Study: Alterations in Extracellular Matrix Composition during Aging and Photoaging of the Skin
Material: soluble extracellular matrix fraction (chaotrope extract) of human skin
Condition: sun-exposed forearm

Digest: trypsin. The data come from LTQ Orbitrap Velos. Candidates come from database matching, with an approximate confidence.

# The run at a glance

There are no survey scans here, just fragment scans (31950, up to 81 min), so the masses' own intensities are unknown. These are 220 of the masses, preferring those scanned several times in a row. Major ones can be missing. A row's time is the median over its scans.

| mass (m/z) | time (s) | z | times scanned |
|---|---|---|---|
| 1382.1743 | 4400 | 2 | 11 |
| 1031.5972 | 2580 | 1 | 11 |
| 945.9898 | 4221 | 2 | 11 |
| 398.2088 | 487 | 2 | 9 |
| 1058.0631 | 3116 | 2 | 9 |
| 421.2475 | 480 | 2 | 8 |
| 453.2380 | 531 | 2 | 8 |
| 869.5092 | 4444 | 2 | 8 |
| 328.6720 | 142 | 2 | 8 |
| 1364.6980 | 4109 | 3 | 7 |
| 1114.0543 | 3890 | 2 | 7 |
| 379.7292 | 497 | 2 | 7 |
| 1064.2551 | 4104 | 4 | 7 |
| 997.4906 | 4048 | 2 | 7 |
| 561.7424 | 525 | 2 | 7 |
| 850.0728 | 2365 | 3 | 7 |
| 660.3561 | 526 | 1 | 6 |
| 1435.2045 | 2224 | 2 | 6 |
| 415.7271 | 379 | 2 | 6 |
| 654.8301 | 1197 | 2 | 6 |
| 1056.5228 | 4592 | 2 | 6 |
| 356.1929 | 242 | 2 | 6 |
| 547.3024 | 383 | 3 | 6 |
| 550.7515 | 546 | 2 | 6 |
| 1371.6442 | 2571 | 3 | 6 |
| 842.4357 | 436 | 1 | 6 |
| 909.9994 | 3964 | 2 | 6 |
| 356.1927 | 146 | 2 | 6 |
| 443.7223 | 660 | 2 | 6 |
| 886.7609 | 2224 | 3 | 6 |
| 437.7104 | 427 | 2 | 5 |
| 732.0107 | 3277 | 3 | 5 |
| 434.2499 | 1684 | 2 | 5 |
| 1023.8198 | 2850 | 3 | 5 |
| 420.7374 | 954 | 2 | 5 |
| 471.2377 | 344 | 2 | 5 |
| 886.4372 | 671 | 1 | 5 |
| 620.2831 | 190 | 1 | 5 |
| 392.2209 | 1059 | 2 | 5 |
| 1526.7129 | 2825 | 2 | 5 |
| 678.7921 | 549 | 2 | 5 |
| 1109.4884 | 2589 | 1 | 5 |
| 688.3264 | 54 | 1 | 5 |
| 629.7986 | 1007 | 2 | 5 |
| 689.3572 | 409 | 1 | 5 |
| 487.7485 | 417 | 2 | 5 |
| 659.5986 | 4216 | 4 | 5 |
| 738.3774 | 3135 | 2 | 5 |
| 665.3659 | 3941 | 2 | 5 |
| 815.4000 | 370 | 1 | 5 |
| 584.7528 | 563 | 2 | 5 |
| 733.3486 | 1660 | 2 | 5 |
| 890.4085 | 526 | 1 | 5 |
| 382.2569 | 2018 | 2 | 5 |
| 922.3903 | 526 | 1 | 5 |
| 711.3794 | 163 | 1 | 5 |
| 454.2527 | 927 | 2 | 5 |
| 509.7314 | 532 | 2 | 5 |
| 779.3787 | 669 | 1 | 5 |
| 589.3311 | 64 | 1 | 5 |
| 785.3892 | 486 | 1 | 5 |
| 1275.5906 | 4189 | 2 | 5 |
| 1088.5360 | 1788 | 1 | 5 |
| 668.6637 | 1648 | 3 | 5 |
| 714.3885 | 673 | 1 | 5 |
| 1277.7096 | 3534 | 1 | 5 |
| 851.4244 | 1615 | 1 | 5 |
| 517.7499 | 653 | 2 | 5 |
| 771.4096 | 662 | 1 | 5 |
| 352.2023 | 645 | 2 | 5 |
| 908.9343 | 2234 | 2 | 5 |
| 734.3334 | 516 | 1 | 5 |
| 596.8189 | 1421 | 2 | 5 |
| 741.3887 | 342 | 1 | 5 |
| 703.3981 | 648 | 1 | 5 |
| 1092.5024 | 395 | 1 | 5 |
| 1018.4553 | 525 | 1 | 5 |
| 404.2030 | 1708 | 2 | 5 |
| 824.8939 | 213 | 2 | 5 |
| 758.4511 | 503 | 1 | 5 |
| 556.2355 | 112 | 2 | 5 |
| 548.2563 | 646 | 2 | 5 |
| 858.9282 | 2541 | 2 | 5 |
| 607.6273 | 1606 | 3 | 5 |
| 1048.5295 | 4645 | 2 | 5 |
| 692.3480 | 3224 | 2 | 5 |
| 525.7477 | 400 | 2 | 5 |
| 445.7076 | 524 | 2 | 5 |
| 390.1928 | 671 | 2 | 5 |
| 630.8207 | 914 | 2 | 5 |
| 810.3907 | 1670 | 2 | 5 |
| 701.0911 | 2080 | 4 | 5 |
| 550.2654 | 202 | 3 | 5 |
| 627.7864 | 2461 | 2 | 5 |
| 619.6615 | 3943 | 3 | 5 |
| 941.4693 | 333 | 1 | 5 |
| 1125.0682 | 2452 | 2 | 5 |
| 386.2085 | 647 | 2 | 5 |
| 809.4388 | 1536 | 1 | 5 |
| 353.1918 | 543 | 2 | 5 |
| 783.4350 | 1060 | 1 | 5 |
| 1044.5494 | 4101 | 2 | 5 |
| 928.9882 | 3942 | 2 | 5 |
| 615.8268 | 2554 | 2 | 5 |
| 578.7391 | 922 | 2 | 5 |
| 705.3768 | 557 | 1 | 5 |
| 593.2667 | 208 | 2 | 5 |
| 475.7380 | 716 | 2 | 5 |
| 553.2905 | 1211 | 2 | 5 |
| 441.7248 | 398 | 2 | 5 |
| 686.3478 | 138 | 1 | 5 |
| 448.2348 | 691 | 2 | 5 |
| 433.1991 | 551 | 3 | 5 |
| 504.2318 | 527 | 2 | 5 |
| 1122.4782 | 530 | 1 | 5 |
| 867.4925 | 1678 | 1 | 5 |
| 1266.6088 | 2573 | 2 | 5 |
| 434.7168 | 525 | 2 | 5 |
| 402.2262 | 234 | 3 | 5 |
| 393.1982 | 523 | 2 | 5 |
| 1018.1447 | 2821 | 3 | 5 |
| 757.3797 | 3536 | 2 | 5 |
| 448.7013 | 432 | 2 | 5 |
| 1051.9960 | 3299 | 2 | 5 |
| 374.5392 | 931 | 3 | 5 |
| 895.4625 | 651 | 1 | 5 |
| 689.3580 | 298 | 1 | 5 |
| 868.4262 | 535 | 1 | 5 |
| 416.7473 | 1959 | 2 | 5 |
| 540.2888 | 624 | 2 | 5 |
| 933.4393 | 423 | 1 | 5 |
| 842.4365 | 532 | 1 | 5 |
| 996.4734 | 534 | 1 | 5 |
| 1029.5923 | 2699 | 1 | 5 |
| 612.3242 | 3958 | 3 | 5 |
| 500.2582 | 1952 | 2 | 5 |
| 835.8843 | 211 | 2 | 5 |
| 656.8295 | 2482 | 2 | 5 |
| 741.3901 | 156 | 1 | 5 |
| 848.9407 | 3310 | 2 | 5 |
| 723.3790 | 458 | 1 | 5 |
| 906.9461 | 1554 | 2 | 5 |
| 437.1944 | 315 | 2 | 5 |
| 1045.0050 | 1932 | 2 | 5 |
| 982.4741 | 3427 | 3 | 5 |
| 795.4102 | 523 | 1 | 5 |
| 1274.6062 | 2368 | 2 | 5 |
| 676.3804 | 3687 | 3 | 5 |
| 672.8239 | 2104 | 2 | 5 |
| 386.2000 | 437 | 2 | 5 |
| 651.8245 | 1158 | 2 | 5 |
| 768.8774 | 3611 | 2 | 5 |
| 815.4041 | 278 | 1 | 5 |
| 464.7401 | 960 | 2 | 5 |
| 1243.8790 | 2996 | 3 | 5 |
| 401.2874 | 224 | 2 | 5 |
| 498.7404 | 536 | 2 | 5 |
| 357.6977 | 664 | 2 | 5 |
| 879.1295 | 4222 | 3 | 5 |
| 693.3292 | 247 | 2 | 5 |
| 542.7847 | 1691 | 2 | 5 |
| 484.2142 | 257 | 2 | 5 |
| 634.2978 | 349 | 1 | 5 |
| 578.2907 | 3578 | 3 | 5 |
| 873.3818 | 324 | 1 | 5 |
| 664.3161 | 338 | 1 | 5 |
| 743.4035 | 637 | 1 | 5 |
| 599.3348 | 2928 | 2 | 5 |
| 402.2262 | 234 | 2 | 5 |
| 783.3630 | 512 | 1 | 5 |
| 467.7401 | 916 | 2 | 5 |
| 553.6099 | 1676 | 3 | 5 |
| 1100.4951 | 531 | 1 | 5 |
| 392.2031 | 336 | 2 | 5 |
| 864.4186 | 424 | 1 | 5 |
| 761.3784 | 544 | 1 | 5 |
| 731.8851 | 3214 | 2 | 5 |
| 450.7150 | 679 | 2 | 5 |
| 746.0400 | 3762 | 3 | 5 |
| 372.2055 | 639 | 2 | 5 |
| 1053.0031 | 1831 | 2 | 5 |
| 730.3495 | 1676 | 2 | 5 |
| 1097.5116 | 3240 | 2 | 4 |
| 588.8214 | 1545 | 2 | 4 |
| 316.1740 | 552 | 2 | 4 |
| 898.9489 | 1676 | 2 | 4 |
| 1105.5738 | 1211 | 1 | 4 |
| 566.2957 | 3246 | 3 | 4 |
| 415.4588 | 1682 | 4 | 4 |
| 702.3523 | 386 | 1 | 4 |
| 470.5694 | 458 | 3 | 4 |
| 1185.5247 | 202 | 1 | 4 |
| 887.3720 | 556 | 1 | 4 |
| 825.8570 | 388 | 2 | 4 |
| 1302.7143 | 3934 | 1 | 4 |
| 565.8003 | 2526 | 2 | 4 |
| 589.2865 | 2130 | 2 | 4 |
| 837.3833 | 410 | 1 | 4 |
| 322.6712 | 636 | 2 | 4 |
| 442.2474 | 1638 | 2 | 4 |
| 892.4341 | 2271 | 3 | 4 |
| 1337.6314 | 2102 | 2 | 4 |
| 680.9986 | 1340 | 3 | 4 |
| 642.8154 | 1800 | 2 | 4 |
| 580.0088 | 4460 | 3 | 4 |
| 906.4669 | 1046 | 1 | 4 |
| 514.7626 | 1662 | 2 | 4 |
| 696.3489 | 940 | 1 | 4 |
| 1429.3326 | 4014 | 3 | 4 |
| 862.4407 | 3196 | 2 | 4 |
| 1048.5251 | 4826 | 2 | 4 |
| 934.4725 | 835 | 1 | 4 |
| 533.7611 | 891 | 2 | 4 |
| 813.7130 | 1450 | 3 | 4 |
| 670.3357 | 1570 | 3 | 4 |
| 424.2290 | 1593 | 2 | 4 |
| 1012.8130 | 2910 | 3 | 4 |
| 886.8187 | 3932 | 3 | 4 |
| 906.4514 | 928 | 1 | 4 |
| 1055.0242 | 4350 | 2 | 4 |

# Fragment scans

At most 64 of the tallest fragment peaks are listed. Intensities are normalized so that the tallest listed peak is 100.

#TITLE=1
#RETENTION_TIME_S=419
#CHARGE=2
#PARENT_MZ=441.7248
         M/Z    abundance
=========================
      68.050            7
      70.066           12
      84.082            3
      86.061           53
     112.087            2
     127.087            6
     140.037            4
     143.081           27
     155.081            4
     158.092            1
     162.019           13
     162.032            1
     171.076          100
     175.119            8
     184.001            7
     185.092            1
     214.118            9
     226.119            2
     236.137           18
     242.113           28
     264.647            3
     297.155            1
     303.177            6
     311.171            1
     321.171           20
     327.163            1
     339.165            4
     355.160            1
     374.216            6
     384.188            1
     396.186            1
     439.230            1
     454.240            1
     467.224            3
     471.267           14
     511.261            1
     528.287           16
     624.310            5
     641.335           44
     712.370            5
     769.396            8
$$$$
Call: SGPPPGSQR
Match probability: 90%
Source protein: Protein NCBP2AS2 (NCBP2AS2, Q69YL0)
Ion assignments:
70.066 → Imm-P
112.087 → Imm-R-NH3
158.092 → y1-NH3
175.119 → y1
214.118 → a3
242.113 → b3
303.177 → y2
311.171 → a4
321.171 → y6^2
339.165 → b4
467.224 → int. PPGSQ
624.310 → y6-NH3
641.335 → y6

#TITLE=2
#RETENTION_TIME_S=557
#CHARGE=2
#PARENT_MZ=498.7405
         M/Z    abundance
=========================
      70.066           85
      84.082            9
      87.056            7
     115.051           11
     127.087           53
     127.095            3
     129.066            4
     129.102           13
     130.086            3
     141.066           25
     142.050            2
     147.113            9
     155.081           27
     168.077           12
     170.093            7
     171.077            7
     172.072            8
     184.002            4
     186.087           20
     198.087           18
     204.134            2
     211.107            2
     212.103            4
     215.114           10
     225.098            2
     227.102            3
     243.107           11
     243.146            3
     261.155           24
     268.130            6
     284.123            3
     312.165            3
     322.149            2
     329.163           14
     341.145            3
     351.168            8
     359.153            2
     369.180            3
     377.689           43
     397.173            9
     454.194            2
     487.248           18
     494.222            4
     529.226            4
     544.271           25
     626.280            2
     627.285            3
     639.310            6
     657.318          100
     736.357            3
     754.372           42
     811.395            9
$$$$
Call: GGAGPP[Oxidation]GPEGGK
Match probability: 90%
Source protein: Collagen alpha-1(III) chain (COL3A1, P02461)
Ion assignments:
70.066 → Imm-P
84.082 → Imm-K-NH3
87.056 → a2
115.051 → b2
127.087 → int. GP-CO
129.066 → int. GA
129.102 → y1-H2O
130.086 → y1-NH3
147.113 → y1
155.081 → int. GP
168.077 → b3-H2O
171.077 → int. P[Oxidation]G
186.087 → b3
204.134 → y2
211.107 → int. PP[Oxidation]
215.114 → a4
225.098 → b4-H2O
227.102 → int. PE
243.107 → b4
243.146 → y3-H2O
261.155 → y3
268.130 → int. GPP[Oxidation]
284.123 → int. GPE
322.149 → b5-H2O
329.163 → y7^2
341.145 → int. GPEG
369.180 → y8-NH3^2
377.689 → y8^2
397.173 → int. P[Oxidation]GPE
454.194 → int. P[Oxidation]GPEG
487.248 → y5
494.222 → int. PP[Oxidation]GPE
544.271 → y6
639.310 → y7-H2O
657.318 → y7
736.357 → y8-H2O
754.372 → y8
811.395 → y9

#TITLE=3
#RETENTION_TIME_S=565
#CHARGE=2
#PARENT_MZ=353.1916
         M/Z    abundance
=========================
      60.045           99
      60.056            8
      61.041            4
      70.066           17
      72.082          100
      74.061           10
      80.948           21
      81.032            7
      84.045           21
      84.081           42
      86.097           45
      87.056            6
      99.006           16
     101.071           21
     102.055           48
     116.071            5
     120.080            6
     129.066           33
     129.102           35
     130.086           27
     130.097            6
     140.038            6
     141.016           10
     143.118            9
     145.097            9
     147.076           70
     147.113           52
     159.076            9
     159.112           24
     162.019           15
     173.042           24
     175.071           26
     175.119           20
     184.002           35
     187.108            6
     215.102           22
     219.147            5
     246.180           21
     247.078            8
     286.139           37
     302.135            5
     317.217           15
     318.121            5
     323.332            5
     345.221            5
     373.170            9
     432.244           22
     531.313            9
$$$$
Call: SSVDAVK
Match probability: 98%
Source protein: Collagen alpha-1(VI) chain (COL6A1, P12109)
Ion assignments:
60.045 → a1
72.082 → Imm-V
84.081 → Imm-K-NH3
129.102 → y1-H2O
130.086 → y1-NH3
147.076 → a2
147.113 → y1
159.112 → int. SV-CO
175.071 → b2
187.108 → int. SV
215.102 → int. VD
246.180 → y2
286.139 → int. VDA
302.135 → int. SVD
317.217 → y3
373.170 → int. SVDA
432.244 → y4
531.313 → y5

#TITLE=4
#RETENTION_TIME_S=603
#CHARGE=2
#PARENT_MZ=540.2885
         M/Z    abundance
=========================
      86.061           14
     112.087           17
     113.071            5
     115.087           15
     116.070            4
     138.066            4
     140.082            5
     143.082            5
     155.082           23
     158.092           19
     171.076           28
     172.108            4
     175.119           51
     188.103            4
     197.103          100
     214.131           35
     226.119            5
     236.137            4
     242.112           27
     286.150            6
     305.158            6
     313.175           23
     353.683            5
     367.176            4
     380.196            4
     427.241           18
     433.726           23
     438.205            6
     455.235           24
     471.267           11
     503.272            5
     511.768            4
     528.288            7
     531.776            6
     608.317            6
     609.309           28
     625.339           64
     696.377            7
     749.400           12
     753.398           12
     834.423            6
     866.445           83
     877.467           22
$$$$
Call: GRP[Oxidation]GAPGPAGAR
Match probability: 90%
Source protein: Collagen alpha-1(I) chain (COL1A1, P02452)
Ion assignments:
112.087 → Imm-R-NH3
143.082 → int. P[Oxidation]G-CO
155.082 → int. PG
158.092 → y1-NH3
171.076 → int. P[Oxidation]G
175.119 → y1
197.103 → b2-NH3
214.131 → b2
226.119 → int. GAP
242.112 → int. P[Oxidation]GA
286.150 → y3-NH3
305.158 → b7^2
313.175 → y7^2
353.683 → b8^2
367.176 → b4-NH3
380.196 → b9-H2O^2
427.241 → a5
433.726 → y10^2
438.205 → b5-NH3
455.235 → b5
471.267 → y5
528.288 → y6
531.776 → precursor-NH3^2
608.317 → y7-NH3
609.309 → b7
625.339 → y7
696.377 → y8
753.398 → y9
834.423 → b10
866.445 → y10

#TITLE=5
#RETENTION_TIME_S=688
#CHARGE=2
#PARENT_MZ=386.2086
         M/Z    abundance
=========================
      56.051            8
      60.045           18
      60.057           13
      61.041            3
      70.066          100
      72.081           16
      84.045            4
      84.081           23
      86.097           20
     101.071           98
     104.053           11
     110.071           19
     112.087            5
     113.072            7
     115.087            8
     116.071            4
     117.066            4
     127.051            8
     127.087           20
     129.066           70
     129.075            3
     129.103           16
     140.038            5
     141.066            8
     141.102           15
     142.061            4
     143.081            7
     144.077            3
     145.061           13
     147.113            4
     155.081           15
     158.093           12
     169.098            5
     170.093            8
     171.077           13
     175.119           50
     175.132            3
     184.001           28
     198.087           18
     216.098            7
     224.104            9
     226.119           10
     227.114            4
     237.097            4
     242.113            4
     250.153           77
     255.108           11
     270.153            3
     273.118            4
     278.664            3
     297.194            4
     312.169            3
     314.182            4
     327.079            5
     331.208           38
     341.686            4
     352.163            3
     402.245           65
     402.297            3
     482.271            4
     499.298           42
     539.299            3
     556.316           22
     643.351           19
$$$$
Call: GASGPAGVR
Match probability: 99%
Source protein: Collagen alpha-2(I) chain (COL1A2, P08123)
Ion assignments:
60.045 → Imm-S
70.066 → Imm-P
72.081 → Imm-V
101.071 → a2
112.087 → Imm-R-NH3
117.066 → int. SG-CO
127.051 → int. SG-H2O
127.087 → int. GP-CO
129.066 → b2
141.102 → int. PA-CO
145.061 → int. SG
155.081 → int. GP
158.093 → y1-NH3
169.098 → int. PA
175.119 → y1
198.087 → b3-H2O
216.098 → b3
224.104 → int. SGP-H2O
226.119 → int. GPA
242.113 → int. SGP
250.153 → y5^2
255.108 → b4-H2O
270.153 → y6-NH3^2
273.118 → b4
278.664 → y6^2
314.182 → y3-NH3
331.208 → y3
352.163 → b5-H2O
402.245 → y4
482.271 → y5-NH3
499.298 → y5
556.316 → y6
643.351 → y7

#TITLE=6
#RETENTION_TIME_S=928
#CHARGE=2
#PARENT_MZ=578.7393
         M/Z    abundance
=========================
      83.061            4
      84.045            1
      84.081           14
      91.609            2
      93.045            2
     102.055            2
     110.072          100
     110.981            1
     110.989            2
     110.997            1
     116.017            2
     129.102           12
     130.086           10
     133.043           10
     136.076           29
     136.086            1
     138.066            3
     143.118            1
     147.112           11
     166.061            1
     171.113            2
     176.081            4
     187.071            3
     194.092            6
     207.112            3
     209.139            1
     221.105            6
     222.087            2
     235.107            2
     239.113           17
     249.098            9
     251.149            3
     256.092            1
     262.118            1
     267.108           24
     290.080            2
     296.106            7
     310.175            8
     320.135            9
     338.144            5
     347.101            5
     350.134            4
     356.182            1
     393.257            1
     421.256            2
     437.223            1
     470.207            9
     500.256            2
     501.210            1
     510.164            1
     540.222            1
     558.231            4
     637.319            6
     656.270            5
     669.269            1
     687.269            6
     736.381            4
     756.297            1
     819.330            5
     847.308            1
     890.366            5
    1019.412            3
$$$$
Call: HEAYGEC[Carbamidomethyl]YK
Match probability: 99%
Source protein: Collagen alpha-2(VI) chain (COL6A2, P12110)
Ion assignments:
84.045 → Imm-E-H2O
84.081 → Imm-K-NH3
102.055 → Imm-E
110.072 → Imm-H
129.102 → y1-H2O
130.086 → y1-NH3
133.043 → Imm-C(cam)
136.076 → Imm-Y
147.112 → y1
187.071 → int. GE
207.112 → int. AY-CO
235.107 → int. AY
239.113 → a2
249.098 → b2-H2O
267.108 → b2
290.080 → int. EC[Carbamidomethyl]
310.175 → y2
320.135 → b3-H2O
338.144 → b3
347.101 → int. GEC[Carbamidomethyl]
350.134 → int. YGE
470.207 → y3
501.210 → b4
510.164 → int. YGEC[Carbamidomethyl]
540.222 → b5-H2O
558.231 → b5
656.270 → y5
669.269 → b6-H2O
687.269 → b6
819.330 → y6
847.308 → b7
890.366 → y7
1019.412 → y8

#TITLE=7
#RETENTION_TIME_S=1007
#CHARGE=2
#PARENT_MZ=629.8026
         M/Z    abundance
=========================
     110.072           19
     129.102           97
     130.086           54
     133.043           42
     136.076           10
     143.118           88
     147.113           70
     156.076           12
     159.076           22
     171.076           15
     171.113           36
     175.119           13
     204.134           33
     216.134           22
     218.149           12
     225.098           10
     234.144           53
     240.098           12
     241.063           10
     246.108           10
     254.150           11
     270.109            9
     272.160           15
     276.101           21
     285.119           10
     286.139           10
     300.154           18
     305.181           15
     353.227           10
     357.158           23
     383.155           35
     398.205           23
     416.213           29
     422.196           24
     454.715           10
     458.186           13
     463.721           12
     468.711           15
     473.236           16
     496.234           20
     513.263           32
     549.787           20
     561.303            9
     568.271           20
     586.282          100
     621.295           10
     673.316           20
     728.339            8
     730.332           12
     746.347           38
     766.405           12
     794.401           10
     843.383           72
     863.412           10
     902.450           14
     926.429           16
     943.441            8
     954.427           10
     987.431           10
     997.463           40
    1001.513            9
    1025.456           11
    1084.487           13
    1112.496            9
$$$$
Call: C[Carbamidomethyl]PVRPPSC[Carbamidomethyl]ASK
Match probability: 99%
Source protein: Plakophilin-1 (PKP1, Q13835)
Ion assignments:
129.102 → y1-H2O
130.086 → y1-NH3
133.043 → a1
147.113 → y1
216.134 → y2-H2O
234.144 → y2
305.181 → y3
353.227 → int. PVR
357.158 → b3
468.711 → b8-H2O^2
496.234 → b4-NH3
513.263 → b4
549.787 → y10^2
621.295 → precursor-NH3^2
728.339 → y7-H2O
746.347 → y7
766.405 → a7
794.401 → b7
902.450 → y8
926.429 → a8
954.427 → b8
997.463 → a9
1001.513 → y9
1025.456 → b9
1112.496 → b10

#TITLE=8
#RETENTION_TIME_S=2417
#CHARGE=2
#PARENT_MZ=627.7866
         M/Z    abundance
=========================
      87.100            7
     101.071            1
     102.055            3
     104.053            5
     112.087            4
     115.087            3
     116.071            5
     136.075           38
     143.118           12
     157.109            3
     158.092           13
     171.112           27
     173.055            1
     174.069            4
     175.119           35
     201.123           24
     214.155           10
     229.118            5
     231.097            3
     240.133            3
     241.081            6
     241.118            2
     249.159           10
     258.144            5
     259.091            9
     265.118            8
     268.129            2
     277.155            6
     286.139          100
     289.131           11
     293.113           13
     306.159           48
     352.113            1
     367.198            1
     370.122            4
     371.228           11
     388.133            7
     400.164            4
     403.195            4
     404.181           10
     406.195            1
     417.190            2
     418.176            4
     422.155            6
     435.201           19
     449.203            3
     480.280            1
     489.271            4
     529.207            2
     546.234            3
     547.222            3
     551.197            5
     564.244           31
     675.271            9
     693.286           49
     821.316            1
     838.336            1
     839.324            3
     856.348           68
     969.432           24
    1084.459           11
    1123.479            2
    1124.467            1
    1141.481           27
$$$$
Call: LGDLYEEEMR
Match probability: 99%
Source protein: Vimentin (VIM, P08670)
Ion assignments:
102.055 → Imm-E
104.053 → Imm-M
112.087 → Imm-R-NH3
136.075 → Imm-Y
143.118 → a2
157.109 → y1-H2O
158.092 → y1-NH3
171.112 → b2
173.055 → int. GD
175.119 → y1
201.123 → int. DL-CO
229.118 → int. DL
231.097 → int. EE-CO
241.081 → int. EE-H2O
249.159 → int. LY-CO
258.144 → a3
259.091 → int. EE
265.118 → int. YE-CO
268.129 → b3-H2O
277.155 → int. LY
286.139 → b3
289.131 → y2-NH3
293.113 → int. YE
306.159 → y2
370.122 → int. EEE-H2O
388.133 → int. EEE
406.195 → int. LYE
417.190 → y3-H2O
418.176 → y3-NH3
422.155 → int. YEE
435.201 → y3
449.203 → int. GDLY
546.234 → y4-H2O
547.222 → y4-NH3
551.197 → int. YEEE
564.244 → y4
675.271 → y5-H2O
693.286 → y5
838.336 → y6-H2O
839.324 → y6-NH3
856.348 → y6
969.432 → y7
1084.459 → y8
1123.479 → y9-H2O
1141.481 → y9

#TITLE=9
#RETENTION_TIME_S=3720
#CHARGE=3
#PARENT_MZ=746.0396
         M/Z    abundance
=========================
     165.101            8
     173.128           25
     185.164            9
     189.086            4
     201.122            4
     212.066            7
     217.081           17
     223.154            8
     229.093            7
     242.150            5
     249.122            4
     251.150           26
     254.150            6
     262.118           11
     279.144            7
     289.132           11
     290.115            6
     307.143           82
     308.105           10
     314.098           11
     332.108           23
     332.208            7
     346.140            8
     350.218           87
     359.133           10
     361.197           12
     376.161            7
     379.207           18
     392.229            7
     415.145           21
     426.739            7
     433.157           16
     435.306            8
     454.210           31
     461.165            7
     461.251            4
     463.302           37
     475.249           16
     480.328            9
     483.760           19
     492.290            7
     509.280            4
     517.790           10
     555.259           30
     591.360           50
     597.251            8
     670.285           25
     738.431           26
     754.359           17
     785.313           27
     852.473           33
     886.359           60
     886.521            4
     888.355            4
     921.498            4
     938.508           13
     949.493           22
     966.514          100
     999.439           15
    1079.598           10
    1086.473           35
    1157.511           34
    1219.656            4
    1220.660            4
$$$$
Call: VIHLQFNNIASITDDTFC[Carbamidomethyl]K
Match probability: 99%
Source protein: Mimecan (OGN, P20774)
Ion assignments:
173.128 → int. SI-CO
185.164 → a2
189.086 → int. TD-CO
201.122 → int. SI
217.081 → int. TD
223.154 → int. IH-CO
229.093 → int. NN
242.150 → int. LQ
249.122 → int. TF
251.150 → int. IH
262.118 → int. FN
289.132 → y2-H2O
290.115 → y2-NH3
307.143 → y2
308.105 → int. FC[Carbamidomethyl]
314.098 → int. TDD-H2O
332.108 → int. TDD
332.208 → b3-H2O
350.218 → b3
376.161 → int. FNN
379.207 → int. HLQ
426.739 → b7^2
433.157 → int. TDDT
435.306 → a4
454.210 → y3
463.302 → b4
475.249 → b8-NH3^2
483.760 → b8^2
492.290 → int. IHLQ
555.259 → y4
591.360 → b5
670.285 → y5
738.431 → b6
785.313 → y6
852.473 → b7
886.359 → y7
949.493 → b8-NH3
966.514 → b8
999.439 → y8
1079.598 → b9
1086.473 → y9
1157.511 → y10
1219.656 → b11-H2O
1220.660 → b11-H2O+i

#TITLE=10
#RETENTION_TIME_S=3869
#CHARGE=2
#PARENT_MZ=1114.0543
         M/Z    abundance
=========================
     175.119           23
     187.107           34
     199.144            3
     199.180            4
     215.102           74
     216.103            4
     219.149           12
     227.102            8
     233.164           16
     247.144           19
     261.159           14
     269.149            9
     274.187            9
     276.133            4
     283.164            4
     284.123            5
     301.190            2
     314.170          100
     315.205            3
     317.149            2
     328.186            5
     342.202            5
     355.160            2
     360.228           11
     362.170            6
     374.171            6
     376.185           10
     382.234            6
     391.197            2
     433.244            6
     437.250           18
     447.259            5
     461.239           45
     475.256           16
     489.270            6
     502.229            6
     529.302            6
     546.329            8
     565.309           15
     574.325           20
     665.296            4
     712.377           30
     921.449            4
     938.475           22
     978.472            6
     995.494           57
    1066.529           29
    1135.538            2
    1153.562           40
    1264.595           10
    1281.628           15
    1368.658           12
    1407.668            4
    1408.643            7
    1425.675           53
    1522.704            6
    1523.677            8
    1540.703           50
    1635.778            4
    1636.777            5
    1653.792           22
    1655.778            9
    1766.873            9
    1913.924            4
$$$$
Call: DVVFLIDGSQSAGPEFQYVR
Match probability: 99%
Source protein: Collagen alpha-3(VI) chain (COL6A3, P12111)
Ion assignments:
175.119 → y1
187.107 → a2
199.144 → int. VV
215.102 → b2
216.103 → b2+i
219.149 → int. VF-CO
227.102 → int. PE
233.164 → int. FL-CO
247.144 → int. VF
261.159 → int. FL
274.187 → y2
276.133 → int. FQ
284.123 → int. GPE
314.170 → b3
342.202 → int. LID
355.160 → int. AGPE
360.228 → int. VFL
374.171 → int. PEF
391.197 → int. QYV
433.244 → a4
437.250 → y3
461.239 → b4
489.270 → int. FLID
502.229 → int. PEFQ
546.329 → a5
565.309 → y4
574.325 → b5
665.296 → int. PEFQY
712.377 → y5
921.449 → y7-NH3
938.475 → y7
978.472 → y8-NH3
995.494 → y8
1066.529 → y9
1153.562 → y10
1264.595 → y11-NH3
1281.628 → y11
1368.658 → y12
1407.668 → y13-H2O
1408.643 → y13-NH3
1425.675 → y13
1522.704 → y14-H2O
1523.677 → y14-NH3
1540.703 → y14
1635.778 → y15-H2O
1636.777 → y15-H2O+i
1653.792 → y15
1766.873 → y16
1913.924 → y17

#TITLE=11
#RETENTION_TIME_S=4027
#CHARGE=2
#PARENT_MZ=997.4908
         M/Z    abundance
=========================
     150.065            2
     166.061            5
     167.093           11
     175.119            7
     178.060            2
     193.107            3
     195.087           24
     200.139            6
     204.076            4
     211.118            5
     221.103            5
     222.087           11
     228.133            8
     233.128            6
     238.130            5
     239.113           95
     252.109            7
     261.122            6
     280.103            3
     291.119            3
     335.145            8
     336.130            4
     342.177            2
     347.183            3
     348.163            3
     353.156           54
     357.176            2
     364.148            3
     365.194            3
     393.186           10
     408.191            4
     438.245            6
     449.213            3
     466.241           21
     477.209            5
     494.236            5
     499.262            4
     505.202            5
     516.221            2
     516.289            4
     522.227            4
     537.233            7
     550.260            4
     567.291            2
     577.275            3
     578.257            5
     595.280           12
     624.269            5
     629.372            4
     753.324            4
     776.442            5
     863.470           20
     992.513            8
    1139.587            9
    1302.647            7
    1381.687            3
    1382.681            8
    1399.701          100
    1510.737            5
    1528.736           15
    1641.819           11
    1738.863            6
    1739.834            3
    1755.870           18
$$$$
Call: THNLEPYFESFINNLR
Match probability: 99%
Source protein: Keratin, type II cytoskeletal 1 (KRT1, P04264) (or a close relative)
Ion assignments:
175.119 → y1
200.139 → int. NL-CO
211.118 → a2
221.103 → b2-H2O
228.133 → int. NL
233.128 → int. PY-CO
239.113 → b2
252.109 → int. HN
261.122 → int. PY
335.145 → b3-H2O
336.130 → b3-NH3
342.177 → int. INN
353.156 → b3
357.176 → int. NLE
364.148 → int. FES
365.194 → int. HNL
408.191 → int. PYF
438.245 → a4
449.213 → b4-NH3
466.241 → b4
494.236 → int. HNLE
499.262 → y4-NH3
516.289 → y4
537.233 → int. EPYF
567.291 → a5
577.275 → b5-H2O
578.257 → b5-NH3
595.280 → b5
624.269 → int. PYFES
629.372 → y5
776.442 → y6
863.470 → y7
992.513 → y8
1139.587 → y9
1302.647 → y10
1381.687 → y11-H2O
1382.681 → y11-NH3
1399.701 → y11
1510.737 → y12-H2O
1528.736 → y12
1641.819 → y13
1755.870 → y14

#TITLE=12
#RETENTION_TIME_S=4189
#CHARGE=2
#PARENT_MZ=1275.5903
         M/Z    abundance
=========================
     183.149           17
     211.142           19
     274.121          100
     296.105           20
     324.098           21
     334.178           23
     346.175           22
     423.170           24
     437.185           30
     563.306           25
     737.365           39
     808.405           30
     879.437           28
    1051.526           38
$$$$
Call: LC[Carbamidomethyl]YVALDFEQEMATAASSSSLEK
Match probability: 90%
Source protein: Actin, cytoplasmic 2 (ACTG1, P63261) (or a close relative)
Ion assignments:
274.121 → b2
334.178 → int. YVA
423.170 → int. C[Carbamidomethyl]YV
437.185 → b3
563.306 → y5
737.365 → y7
808.405 → y8
879.437 → y9
1051.526 → y11

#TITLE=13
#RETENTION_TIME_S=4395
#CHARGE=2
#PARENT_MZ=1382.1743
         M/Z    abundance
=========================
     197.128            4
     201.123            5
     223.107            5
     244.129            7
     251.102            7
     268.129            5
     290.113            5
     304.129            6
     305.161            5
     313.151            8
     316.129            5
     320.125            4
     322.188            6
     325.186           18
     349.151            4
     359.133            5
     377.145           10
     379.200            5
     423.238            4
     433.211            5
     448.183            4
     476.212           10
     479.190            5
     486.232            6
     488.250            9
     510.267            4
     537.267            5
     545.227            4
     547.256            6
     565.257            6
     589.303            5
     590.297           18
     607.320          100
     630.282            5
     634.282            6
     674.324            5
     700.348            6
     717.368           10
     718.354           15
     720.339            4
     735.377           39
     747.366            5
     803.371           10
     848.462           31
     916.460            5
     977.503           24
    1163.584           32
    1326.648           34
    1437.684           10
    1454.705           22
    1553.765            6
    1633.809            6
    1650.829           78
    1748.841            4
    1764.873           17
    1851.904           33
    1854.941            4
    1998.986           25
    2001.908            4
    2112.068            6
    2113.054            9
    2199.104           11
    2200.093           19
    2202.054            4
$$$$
Call: ASYSGVSLFSNPVQYWEIQPSTFR
Match probability: 99%
Source protein: Decorin (DCN, P07585)
Ion assignments:
197.128 → int. PV
201.123 → int. SL
223.107 → int. SY-CO
244.129 → int. SGV
251.102 → int. SY
304.129 → b3-H2O
305.161 → y2-NH3
313.151 → int. QPS
316.129 → int. WE
322.188 → y2
325.186 → int. PVQ
349.151 → int. FSN
423.238 → y3
433.211 → int. PSTF
448.183 → b5-H2O
479.190 → int. YWE
488.250 → int. PVQY
510.267 → y4
537.267 → a6
547.256 → b6-H2O
565.257 → b6
590.297 → y5-NH3
607.320 → y5
634.282 → b7-H2O
717.368 → y6-H2O
718.354 → y6-NH3
735.377 → y6
747.366 → b8-H2O
803.371 → int. PVQYWE
848.462 → y7
977.503 → y8
1163.584 → y9
1326.648 → y10
1454.705 → y11
1553.765 → y12
1633.809 → y13-NH3
1650.829 → y13
1764.873 → y14
1851.904 → y15
1998.986 → y16
2112.068 → y17
2113.054 → y17+i
2199.104 → y18
2200.093 → y18+i

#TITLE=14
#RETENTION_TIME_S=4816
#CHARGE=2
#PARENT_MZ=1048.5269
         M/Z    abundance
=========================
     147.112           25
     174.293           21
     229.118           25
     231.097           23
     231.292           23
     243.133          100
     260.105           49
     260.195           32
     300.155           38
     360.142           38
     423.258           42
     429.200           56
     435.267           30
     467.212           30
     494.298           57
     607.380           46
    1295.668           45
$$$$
Call: ADLEMQIESLTEELAYLK
Match probability: 90%
Source protein: Keratin, type I cytoskeletal 10 (KRT10, P13645) (or a close relative)
Ion assignments:
147.112 → y1
229.118 → int. DL
231.097 → int. TE
243.133 → int. LE
260.105 → int. MQ
260.195 → y2
300.155 → b3
360.142 → int. TEE
423.258 → y3
429.200 → b4
494.298 → y4
607.380 → y5
1295.668 → y11

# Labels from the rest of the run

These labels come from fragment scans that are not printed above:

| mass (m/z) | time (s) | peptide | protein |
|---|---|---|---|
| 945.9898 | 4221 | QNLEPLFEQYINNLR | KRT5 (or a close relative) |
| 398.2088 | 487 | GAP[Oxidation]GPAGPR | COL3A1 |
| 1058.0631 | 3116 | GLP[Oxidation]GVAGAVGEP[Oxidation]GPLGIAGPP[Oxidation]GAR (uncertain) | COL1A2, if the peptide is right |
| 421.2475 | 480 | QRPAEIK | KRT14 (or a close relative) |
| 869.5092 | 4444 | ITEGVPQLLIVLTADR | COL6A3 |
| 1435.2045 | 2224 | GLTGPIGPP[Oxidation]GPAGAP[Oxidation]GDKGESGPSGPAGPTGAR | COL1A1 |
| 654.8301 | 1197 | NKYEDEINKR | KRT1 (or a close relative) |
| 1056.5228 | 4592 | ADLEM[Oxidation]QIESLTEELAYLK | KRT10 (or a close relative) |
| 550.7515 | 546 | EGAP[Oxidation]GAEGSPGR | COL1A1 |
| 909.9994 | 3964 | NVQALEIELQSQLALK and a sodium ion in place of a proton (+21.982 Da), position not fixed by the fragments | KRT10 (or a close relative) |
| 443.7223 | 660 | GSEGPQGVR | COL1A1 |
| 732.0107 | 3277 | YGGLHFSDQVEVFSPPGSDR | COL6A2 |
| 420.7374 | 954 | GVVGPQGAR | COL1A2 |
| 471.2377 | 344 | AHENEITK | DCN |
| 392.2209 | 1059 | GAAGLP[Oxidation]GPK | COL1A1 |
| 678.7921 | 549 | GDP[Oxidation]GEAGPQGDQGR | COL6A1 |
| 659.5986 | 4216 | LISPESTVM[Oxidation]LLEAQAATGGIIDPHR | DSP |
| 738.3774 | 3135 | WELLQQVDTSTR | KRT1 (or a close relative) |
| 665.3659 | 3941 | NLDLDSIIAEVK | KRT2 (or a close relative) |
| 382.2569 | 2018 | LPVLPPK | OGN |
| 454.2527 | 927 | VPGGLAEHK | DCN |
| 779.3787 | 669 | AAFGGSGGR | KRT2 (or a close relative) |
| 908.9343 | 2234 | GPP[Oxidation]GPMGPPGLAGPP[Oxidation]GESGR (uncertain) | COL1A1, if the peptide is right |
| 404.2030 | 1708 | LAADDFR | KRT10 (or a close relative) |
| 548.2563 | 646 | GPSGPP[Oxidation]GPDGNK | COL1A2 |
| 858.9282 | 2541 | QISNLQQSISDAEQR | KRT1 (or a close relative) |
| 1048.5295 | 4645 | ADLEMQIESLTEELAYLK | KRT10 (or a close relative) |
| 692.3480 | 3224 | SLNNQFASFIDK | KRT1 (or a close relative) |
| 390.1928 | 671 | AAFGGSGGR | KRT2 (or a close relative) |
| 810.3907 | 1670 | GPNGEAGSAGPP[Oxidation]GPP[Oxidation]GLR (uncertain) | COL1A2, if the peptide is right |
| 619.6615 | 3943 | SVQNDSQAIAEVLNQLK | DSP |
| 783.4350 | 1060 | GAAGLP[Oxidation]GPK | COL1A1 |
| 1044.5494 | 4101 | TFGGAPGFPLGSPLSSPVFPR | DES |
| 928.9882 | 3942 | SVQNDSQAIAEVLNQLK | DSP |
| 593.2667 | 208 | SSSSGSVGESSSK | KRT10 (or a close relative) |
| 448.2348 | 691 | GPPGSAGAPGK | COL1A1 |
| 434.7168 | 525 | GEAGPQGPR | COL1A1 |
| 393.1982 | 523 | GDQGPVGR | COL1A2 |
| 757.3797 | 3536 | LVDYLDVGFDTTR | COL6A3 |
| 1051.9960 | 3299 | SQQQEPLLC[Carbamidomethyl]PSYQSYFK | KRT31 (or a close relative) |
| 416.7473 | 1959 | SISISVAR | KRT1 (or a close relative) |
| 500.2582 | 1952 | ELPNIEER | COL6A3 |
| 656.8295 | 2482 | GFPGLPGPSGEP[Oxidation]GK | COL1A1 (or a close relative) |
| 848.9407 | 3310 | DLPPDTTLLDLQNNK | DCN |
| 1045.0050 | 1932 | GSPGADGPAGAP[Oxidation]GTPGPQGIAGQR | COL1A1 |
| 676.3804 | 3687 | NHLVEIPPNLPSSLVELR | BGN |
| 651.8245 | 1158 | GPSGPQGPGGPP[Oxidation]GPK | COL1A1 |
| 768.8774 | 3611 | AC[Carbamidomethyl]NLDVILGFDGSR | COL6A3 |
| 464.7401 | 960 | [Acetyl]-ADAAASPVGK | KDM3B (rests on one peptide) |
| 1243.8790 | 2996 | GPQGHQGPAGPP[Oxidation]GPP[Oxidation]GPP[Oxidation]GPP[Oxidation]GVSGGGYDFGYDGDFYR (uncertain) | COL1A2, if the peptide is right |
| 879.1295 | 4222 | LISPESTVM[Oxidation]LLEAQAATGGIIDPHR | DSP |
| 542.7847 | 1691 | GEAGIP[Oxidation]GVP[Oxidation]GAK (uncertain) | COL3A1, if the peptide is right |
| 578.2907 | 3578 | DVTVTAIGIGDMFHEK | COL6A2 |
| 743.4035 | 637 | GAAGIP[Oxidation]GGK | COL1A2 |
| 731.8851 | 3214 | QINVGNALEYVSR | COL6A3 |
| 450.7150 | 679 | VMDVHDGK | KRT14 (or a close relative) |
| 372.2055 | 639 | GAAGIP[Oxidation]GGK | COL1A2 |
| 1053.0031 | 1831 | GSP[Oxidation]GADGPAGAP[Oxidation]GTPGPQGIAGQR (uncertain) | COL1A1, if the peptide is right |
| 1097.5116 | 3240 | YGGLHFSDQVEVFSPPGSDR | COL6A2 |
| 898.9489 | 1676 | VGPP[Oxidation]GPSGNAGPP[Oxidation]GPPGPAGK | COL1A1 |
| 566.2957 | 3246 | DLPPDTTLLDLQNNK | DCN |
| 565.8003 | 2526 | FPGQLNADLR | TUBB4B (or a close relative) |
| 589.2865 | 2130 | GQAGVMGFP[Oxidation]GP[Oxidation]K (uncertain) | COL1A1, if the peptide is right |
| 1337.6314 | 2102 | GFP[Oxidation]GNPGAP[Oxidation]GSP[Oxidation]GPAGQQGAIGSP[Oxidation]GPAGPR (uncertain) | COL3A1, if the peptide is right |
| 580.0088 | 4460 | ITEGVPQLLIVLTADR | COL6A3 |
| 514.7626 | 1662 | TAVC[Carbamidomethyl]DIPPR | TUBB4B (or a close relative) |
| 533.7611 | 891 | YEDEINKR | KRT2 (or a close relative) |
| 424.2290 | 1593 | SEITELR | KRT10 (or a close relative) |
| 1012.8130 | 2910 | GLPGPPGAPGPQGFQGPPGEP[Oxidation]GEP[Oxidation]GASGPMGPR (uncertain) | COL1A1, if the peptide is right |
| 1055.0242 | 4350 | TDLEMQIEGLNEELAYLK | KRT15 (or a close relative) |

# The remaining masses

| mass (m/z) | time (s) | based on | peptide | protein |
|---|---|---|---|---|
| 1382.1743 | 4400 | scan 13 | ASYSGVSLFSNPVQYWEIQPSTFR | DCN |
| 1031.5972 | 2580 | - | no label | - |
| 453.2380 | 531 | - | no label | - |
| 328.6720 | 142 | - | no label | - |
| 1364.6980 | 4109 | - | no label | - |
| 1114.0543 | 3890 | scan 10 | DVVFLIDGSQSAGPEFQYVR | COL6A3 |
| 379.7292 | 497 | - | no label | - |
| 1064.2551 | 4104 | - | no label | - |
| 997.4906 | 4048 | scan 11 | THNLEPYFESFINNLR | KRT1 (or a close relative) |
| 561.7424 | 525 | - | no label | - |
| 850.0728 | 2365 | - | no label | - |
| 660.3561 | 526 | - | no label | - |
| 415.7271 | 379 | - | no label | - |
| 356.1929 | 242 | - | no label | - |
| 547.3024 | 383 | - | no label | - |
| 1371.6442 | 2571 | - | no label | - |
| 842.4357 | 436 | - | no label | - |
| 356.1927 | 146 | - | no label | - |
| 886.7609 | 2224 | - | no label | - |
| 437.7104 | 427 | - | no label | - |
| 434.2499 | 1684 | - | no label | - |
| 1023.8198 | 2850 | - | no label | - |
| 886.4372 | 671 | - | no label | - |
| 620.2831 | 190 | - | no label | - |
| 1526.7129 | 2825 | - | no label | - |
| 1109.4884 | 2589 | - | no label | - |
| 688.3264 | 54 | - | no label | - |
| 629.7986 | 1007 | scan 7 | C[Carbamidomethyl]PVRPPSC[Carbamidomethyl]ASK | PKP1 |
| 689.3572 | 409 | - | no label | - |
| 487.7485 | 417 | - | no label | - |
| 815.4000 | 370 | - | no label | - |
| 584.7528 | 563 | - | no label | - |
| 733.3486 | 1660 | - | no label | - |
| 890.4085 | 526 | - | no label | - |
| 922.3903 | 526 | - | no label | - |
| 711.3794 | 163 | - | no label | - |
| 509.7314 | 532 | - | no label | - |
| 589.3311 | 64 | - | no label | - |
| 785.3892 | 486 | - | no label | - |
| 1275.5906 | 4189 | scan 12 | LC[Carbamidomethyl]YVALDFEQEMATAASSSSLEK | ACTG1 (or a close relative) |
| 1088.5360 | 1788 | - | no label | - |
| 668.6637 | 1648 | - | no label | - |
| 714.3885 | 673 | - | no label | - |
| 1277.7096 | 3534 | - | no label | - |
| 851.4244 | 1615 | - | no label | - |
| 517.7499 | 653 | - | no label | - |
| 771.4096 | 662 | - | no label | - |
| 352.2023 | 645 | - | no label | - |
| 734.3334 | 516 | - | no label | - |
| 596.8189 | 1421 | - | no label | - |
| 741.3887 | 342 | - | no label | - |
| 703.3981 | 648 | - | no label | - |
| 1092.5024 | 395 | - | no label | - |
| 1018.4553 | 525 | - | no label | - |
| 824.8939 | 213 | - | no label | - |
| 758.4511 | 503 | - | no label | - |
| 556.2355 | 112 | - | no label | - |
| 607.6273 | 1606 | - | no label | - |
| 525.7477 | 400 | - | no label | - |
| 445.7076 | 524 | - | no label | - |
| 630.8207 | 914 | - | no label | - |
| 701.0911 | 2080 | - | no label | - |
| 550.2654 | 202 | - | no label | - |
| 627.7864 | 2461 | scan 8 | LGDLYEEEMR | VIM |
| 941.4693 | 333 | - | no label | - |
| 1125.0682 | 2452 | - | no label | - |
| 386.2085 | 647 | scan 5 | GASGPAGVR | COL1A2 |
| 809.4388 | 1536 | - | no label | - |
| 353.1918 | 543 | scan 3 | SSVDAVK | COL6A1 |
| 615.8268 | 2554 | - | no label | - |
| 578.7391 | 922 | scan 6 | HEAYGEC[Carbamidomethyl]YK | COL6A2 |
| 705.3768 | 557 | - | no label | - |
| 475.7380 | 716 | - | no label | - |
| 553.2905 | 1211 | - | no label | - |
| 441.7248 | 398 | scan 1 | SGPPPGSQR | NCBP2AS2 |
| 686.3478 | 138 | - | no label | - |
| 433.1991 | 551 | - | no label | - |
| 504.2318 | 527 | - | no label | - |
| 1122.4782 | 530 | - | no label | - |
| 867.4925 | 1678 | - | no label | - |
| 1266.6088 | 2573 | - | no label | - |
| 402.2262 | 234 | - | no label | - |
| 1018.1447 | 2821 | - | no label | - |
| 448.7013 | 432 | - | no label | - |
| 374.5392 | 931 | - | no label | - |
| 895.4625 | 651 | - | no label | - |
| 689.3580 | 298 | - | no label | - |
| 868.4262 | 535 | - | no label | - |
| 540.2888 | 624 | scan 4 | GRP[Oxidation]GAPGPAGAR | COL1A1 |
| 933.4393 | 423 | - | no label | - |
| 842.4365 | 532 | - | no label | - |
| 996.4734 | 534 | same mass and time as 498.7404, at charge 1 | GGAGPP[Oxidation]GPEGGK | COL3A1 |
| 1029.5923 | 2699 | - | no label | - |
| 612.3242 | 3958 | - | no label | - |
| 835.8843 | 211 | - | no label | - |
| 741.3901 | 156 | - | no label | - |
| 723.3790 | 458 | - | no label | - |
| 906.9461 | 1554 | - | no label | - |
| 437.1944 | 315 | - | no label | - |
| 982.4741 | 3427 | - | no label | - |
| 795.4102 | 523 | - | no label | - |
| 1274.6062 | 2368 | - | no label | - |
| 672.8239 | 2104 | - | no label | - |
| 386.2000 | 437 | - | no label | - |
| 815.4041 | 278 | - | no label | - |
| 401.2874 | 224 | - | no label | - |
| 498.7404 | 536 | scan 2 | GGAGPP[Oxidation]GPEGGK | COL3A1 |
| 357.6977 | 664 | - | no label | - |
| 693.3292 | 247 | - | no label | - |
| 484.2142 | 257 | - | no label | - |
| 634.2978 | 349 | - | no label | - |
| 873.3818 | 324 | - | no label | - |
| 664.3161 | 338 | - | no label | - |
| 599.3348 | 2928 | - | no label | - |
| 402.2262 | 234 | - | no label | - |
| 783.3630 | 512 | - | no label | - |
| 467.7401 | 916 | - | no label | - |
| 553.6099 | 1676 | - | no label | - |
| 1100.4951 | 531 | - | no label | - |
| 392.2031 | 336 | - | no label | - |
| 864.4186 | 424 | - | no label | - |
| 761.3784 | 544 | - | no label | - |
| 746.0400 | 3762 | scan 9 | VIHLQFNNIASITDDTFC[Carbamidomethyl]K | OGN |
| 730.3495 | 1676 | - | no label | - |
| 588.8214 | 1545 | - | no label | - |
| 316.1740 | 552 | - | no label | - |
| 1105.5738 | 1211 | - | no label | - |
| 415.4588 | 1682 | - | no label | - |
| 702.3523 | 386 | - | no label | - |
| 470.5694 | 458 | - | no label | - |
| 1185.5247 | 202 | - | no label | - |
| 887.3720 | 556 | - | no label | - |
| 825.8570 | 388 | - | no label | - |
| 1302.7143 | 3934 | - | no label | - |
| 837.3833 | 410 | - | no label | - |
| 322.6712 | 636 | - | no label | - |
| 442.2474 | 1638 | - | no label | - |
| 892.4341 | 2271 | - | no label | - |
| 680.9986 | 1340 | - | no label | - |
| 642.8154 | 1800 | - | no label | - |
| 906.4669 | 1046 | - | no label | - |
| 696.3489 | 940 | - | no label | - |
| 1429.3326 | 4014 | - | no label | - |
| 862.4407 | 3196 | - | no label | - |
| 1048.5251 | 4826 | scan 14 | ADLEMQIESLTEELAYLK | KRT10 (or a close relative) |
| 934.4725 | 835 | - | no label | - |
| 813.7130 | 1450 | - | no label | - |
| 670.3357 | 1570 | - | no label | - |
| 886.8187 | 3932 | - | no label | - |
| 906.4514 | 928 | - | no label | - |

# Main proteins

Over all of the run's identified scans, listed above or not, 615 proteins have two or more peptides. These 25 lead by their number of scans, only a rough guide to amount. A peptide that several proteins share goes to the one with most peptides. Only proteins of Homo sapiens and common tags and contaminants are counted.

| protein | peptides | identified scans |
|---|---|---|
| Keratin, type I cytoskeletal 10 (KRT10, P13645) | 73 | 771 |
| Keratin, type II cytoskeletal 2 epidermal (KRT2, P35908) | 76 | 600 |
| Collagen alpha-3(VI) chain (COL6A3, P12111) | 155 | 444 |
| Keratin, type II cytoskeletal 1 (KRT1, P04264) | 53 | 387 |
| Collagen alpha-1(I) chain (COL1A1, P02452) | 65 | 353 |
| Keratin, type I cytoskeletal 14 (KRT14, P02533) | 46 | 345 |
| Desmoplakin (DSP, P15924) | 183 | 342 |
| Collagen alpha-2(I) chain (COL1A2, P08123) | 68 | 253 |
| Neuroblast differentiation-associated protein AHNAK (AHNAK, Q09666) | 195 | 242 |
| Keratin, type II cytoskeletal 5 (KRT5, P13647) | 50 | 235 |
| Plectin (PLEC, Q15149) | 191 | 228 |
| Collagen alpha-1(III) chain (COL3A1, P02461) | 51 | 190 |
| Collagen alpha-1(VI) chain (COL6A1, P12109) | 53 | 175 |
| Basement membrane-specific heparan sulfate proteoglycan core protein (HSPG2, P98160) | 113 | 171 |
| Tenascin-X (TNXB, P22105) | 125 | 168 |
| Filaggrin (FLG, P20930) | 73 | 161 |
| Fibrillin-1 (FBN1, P35555) | 93 | 139 |
| Collagen alpha-2(VI) chain (COL6A2, P12110) | 41 | 135 |
| Epiplakin (EPPK1, P58107) | 100 | 133 |
| Decorin (DCN, P07585) | 32 | 126 |
| Vimentin (VIM, P08670) | 45 | 116 |
| Myosin-9 (MYH9, P35579) | 78 | 103 |
| Fibronectin (FN1, P02751) | 70 | 99 |
| Filamin-A (FLNA, P21333) | 77 | 94 |
| Periostin (POSTN, Q15063) | 44 | 94 |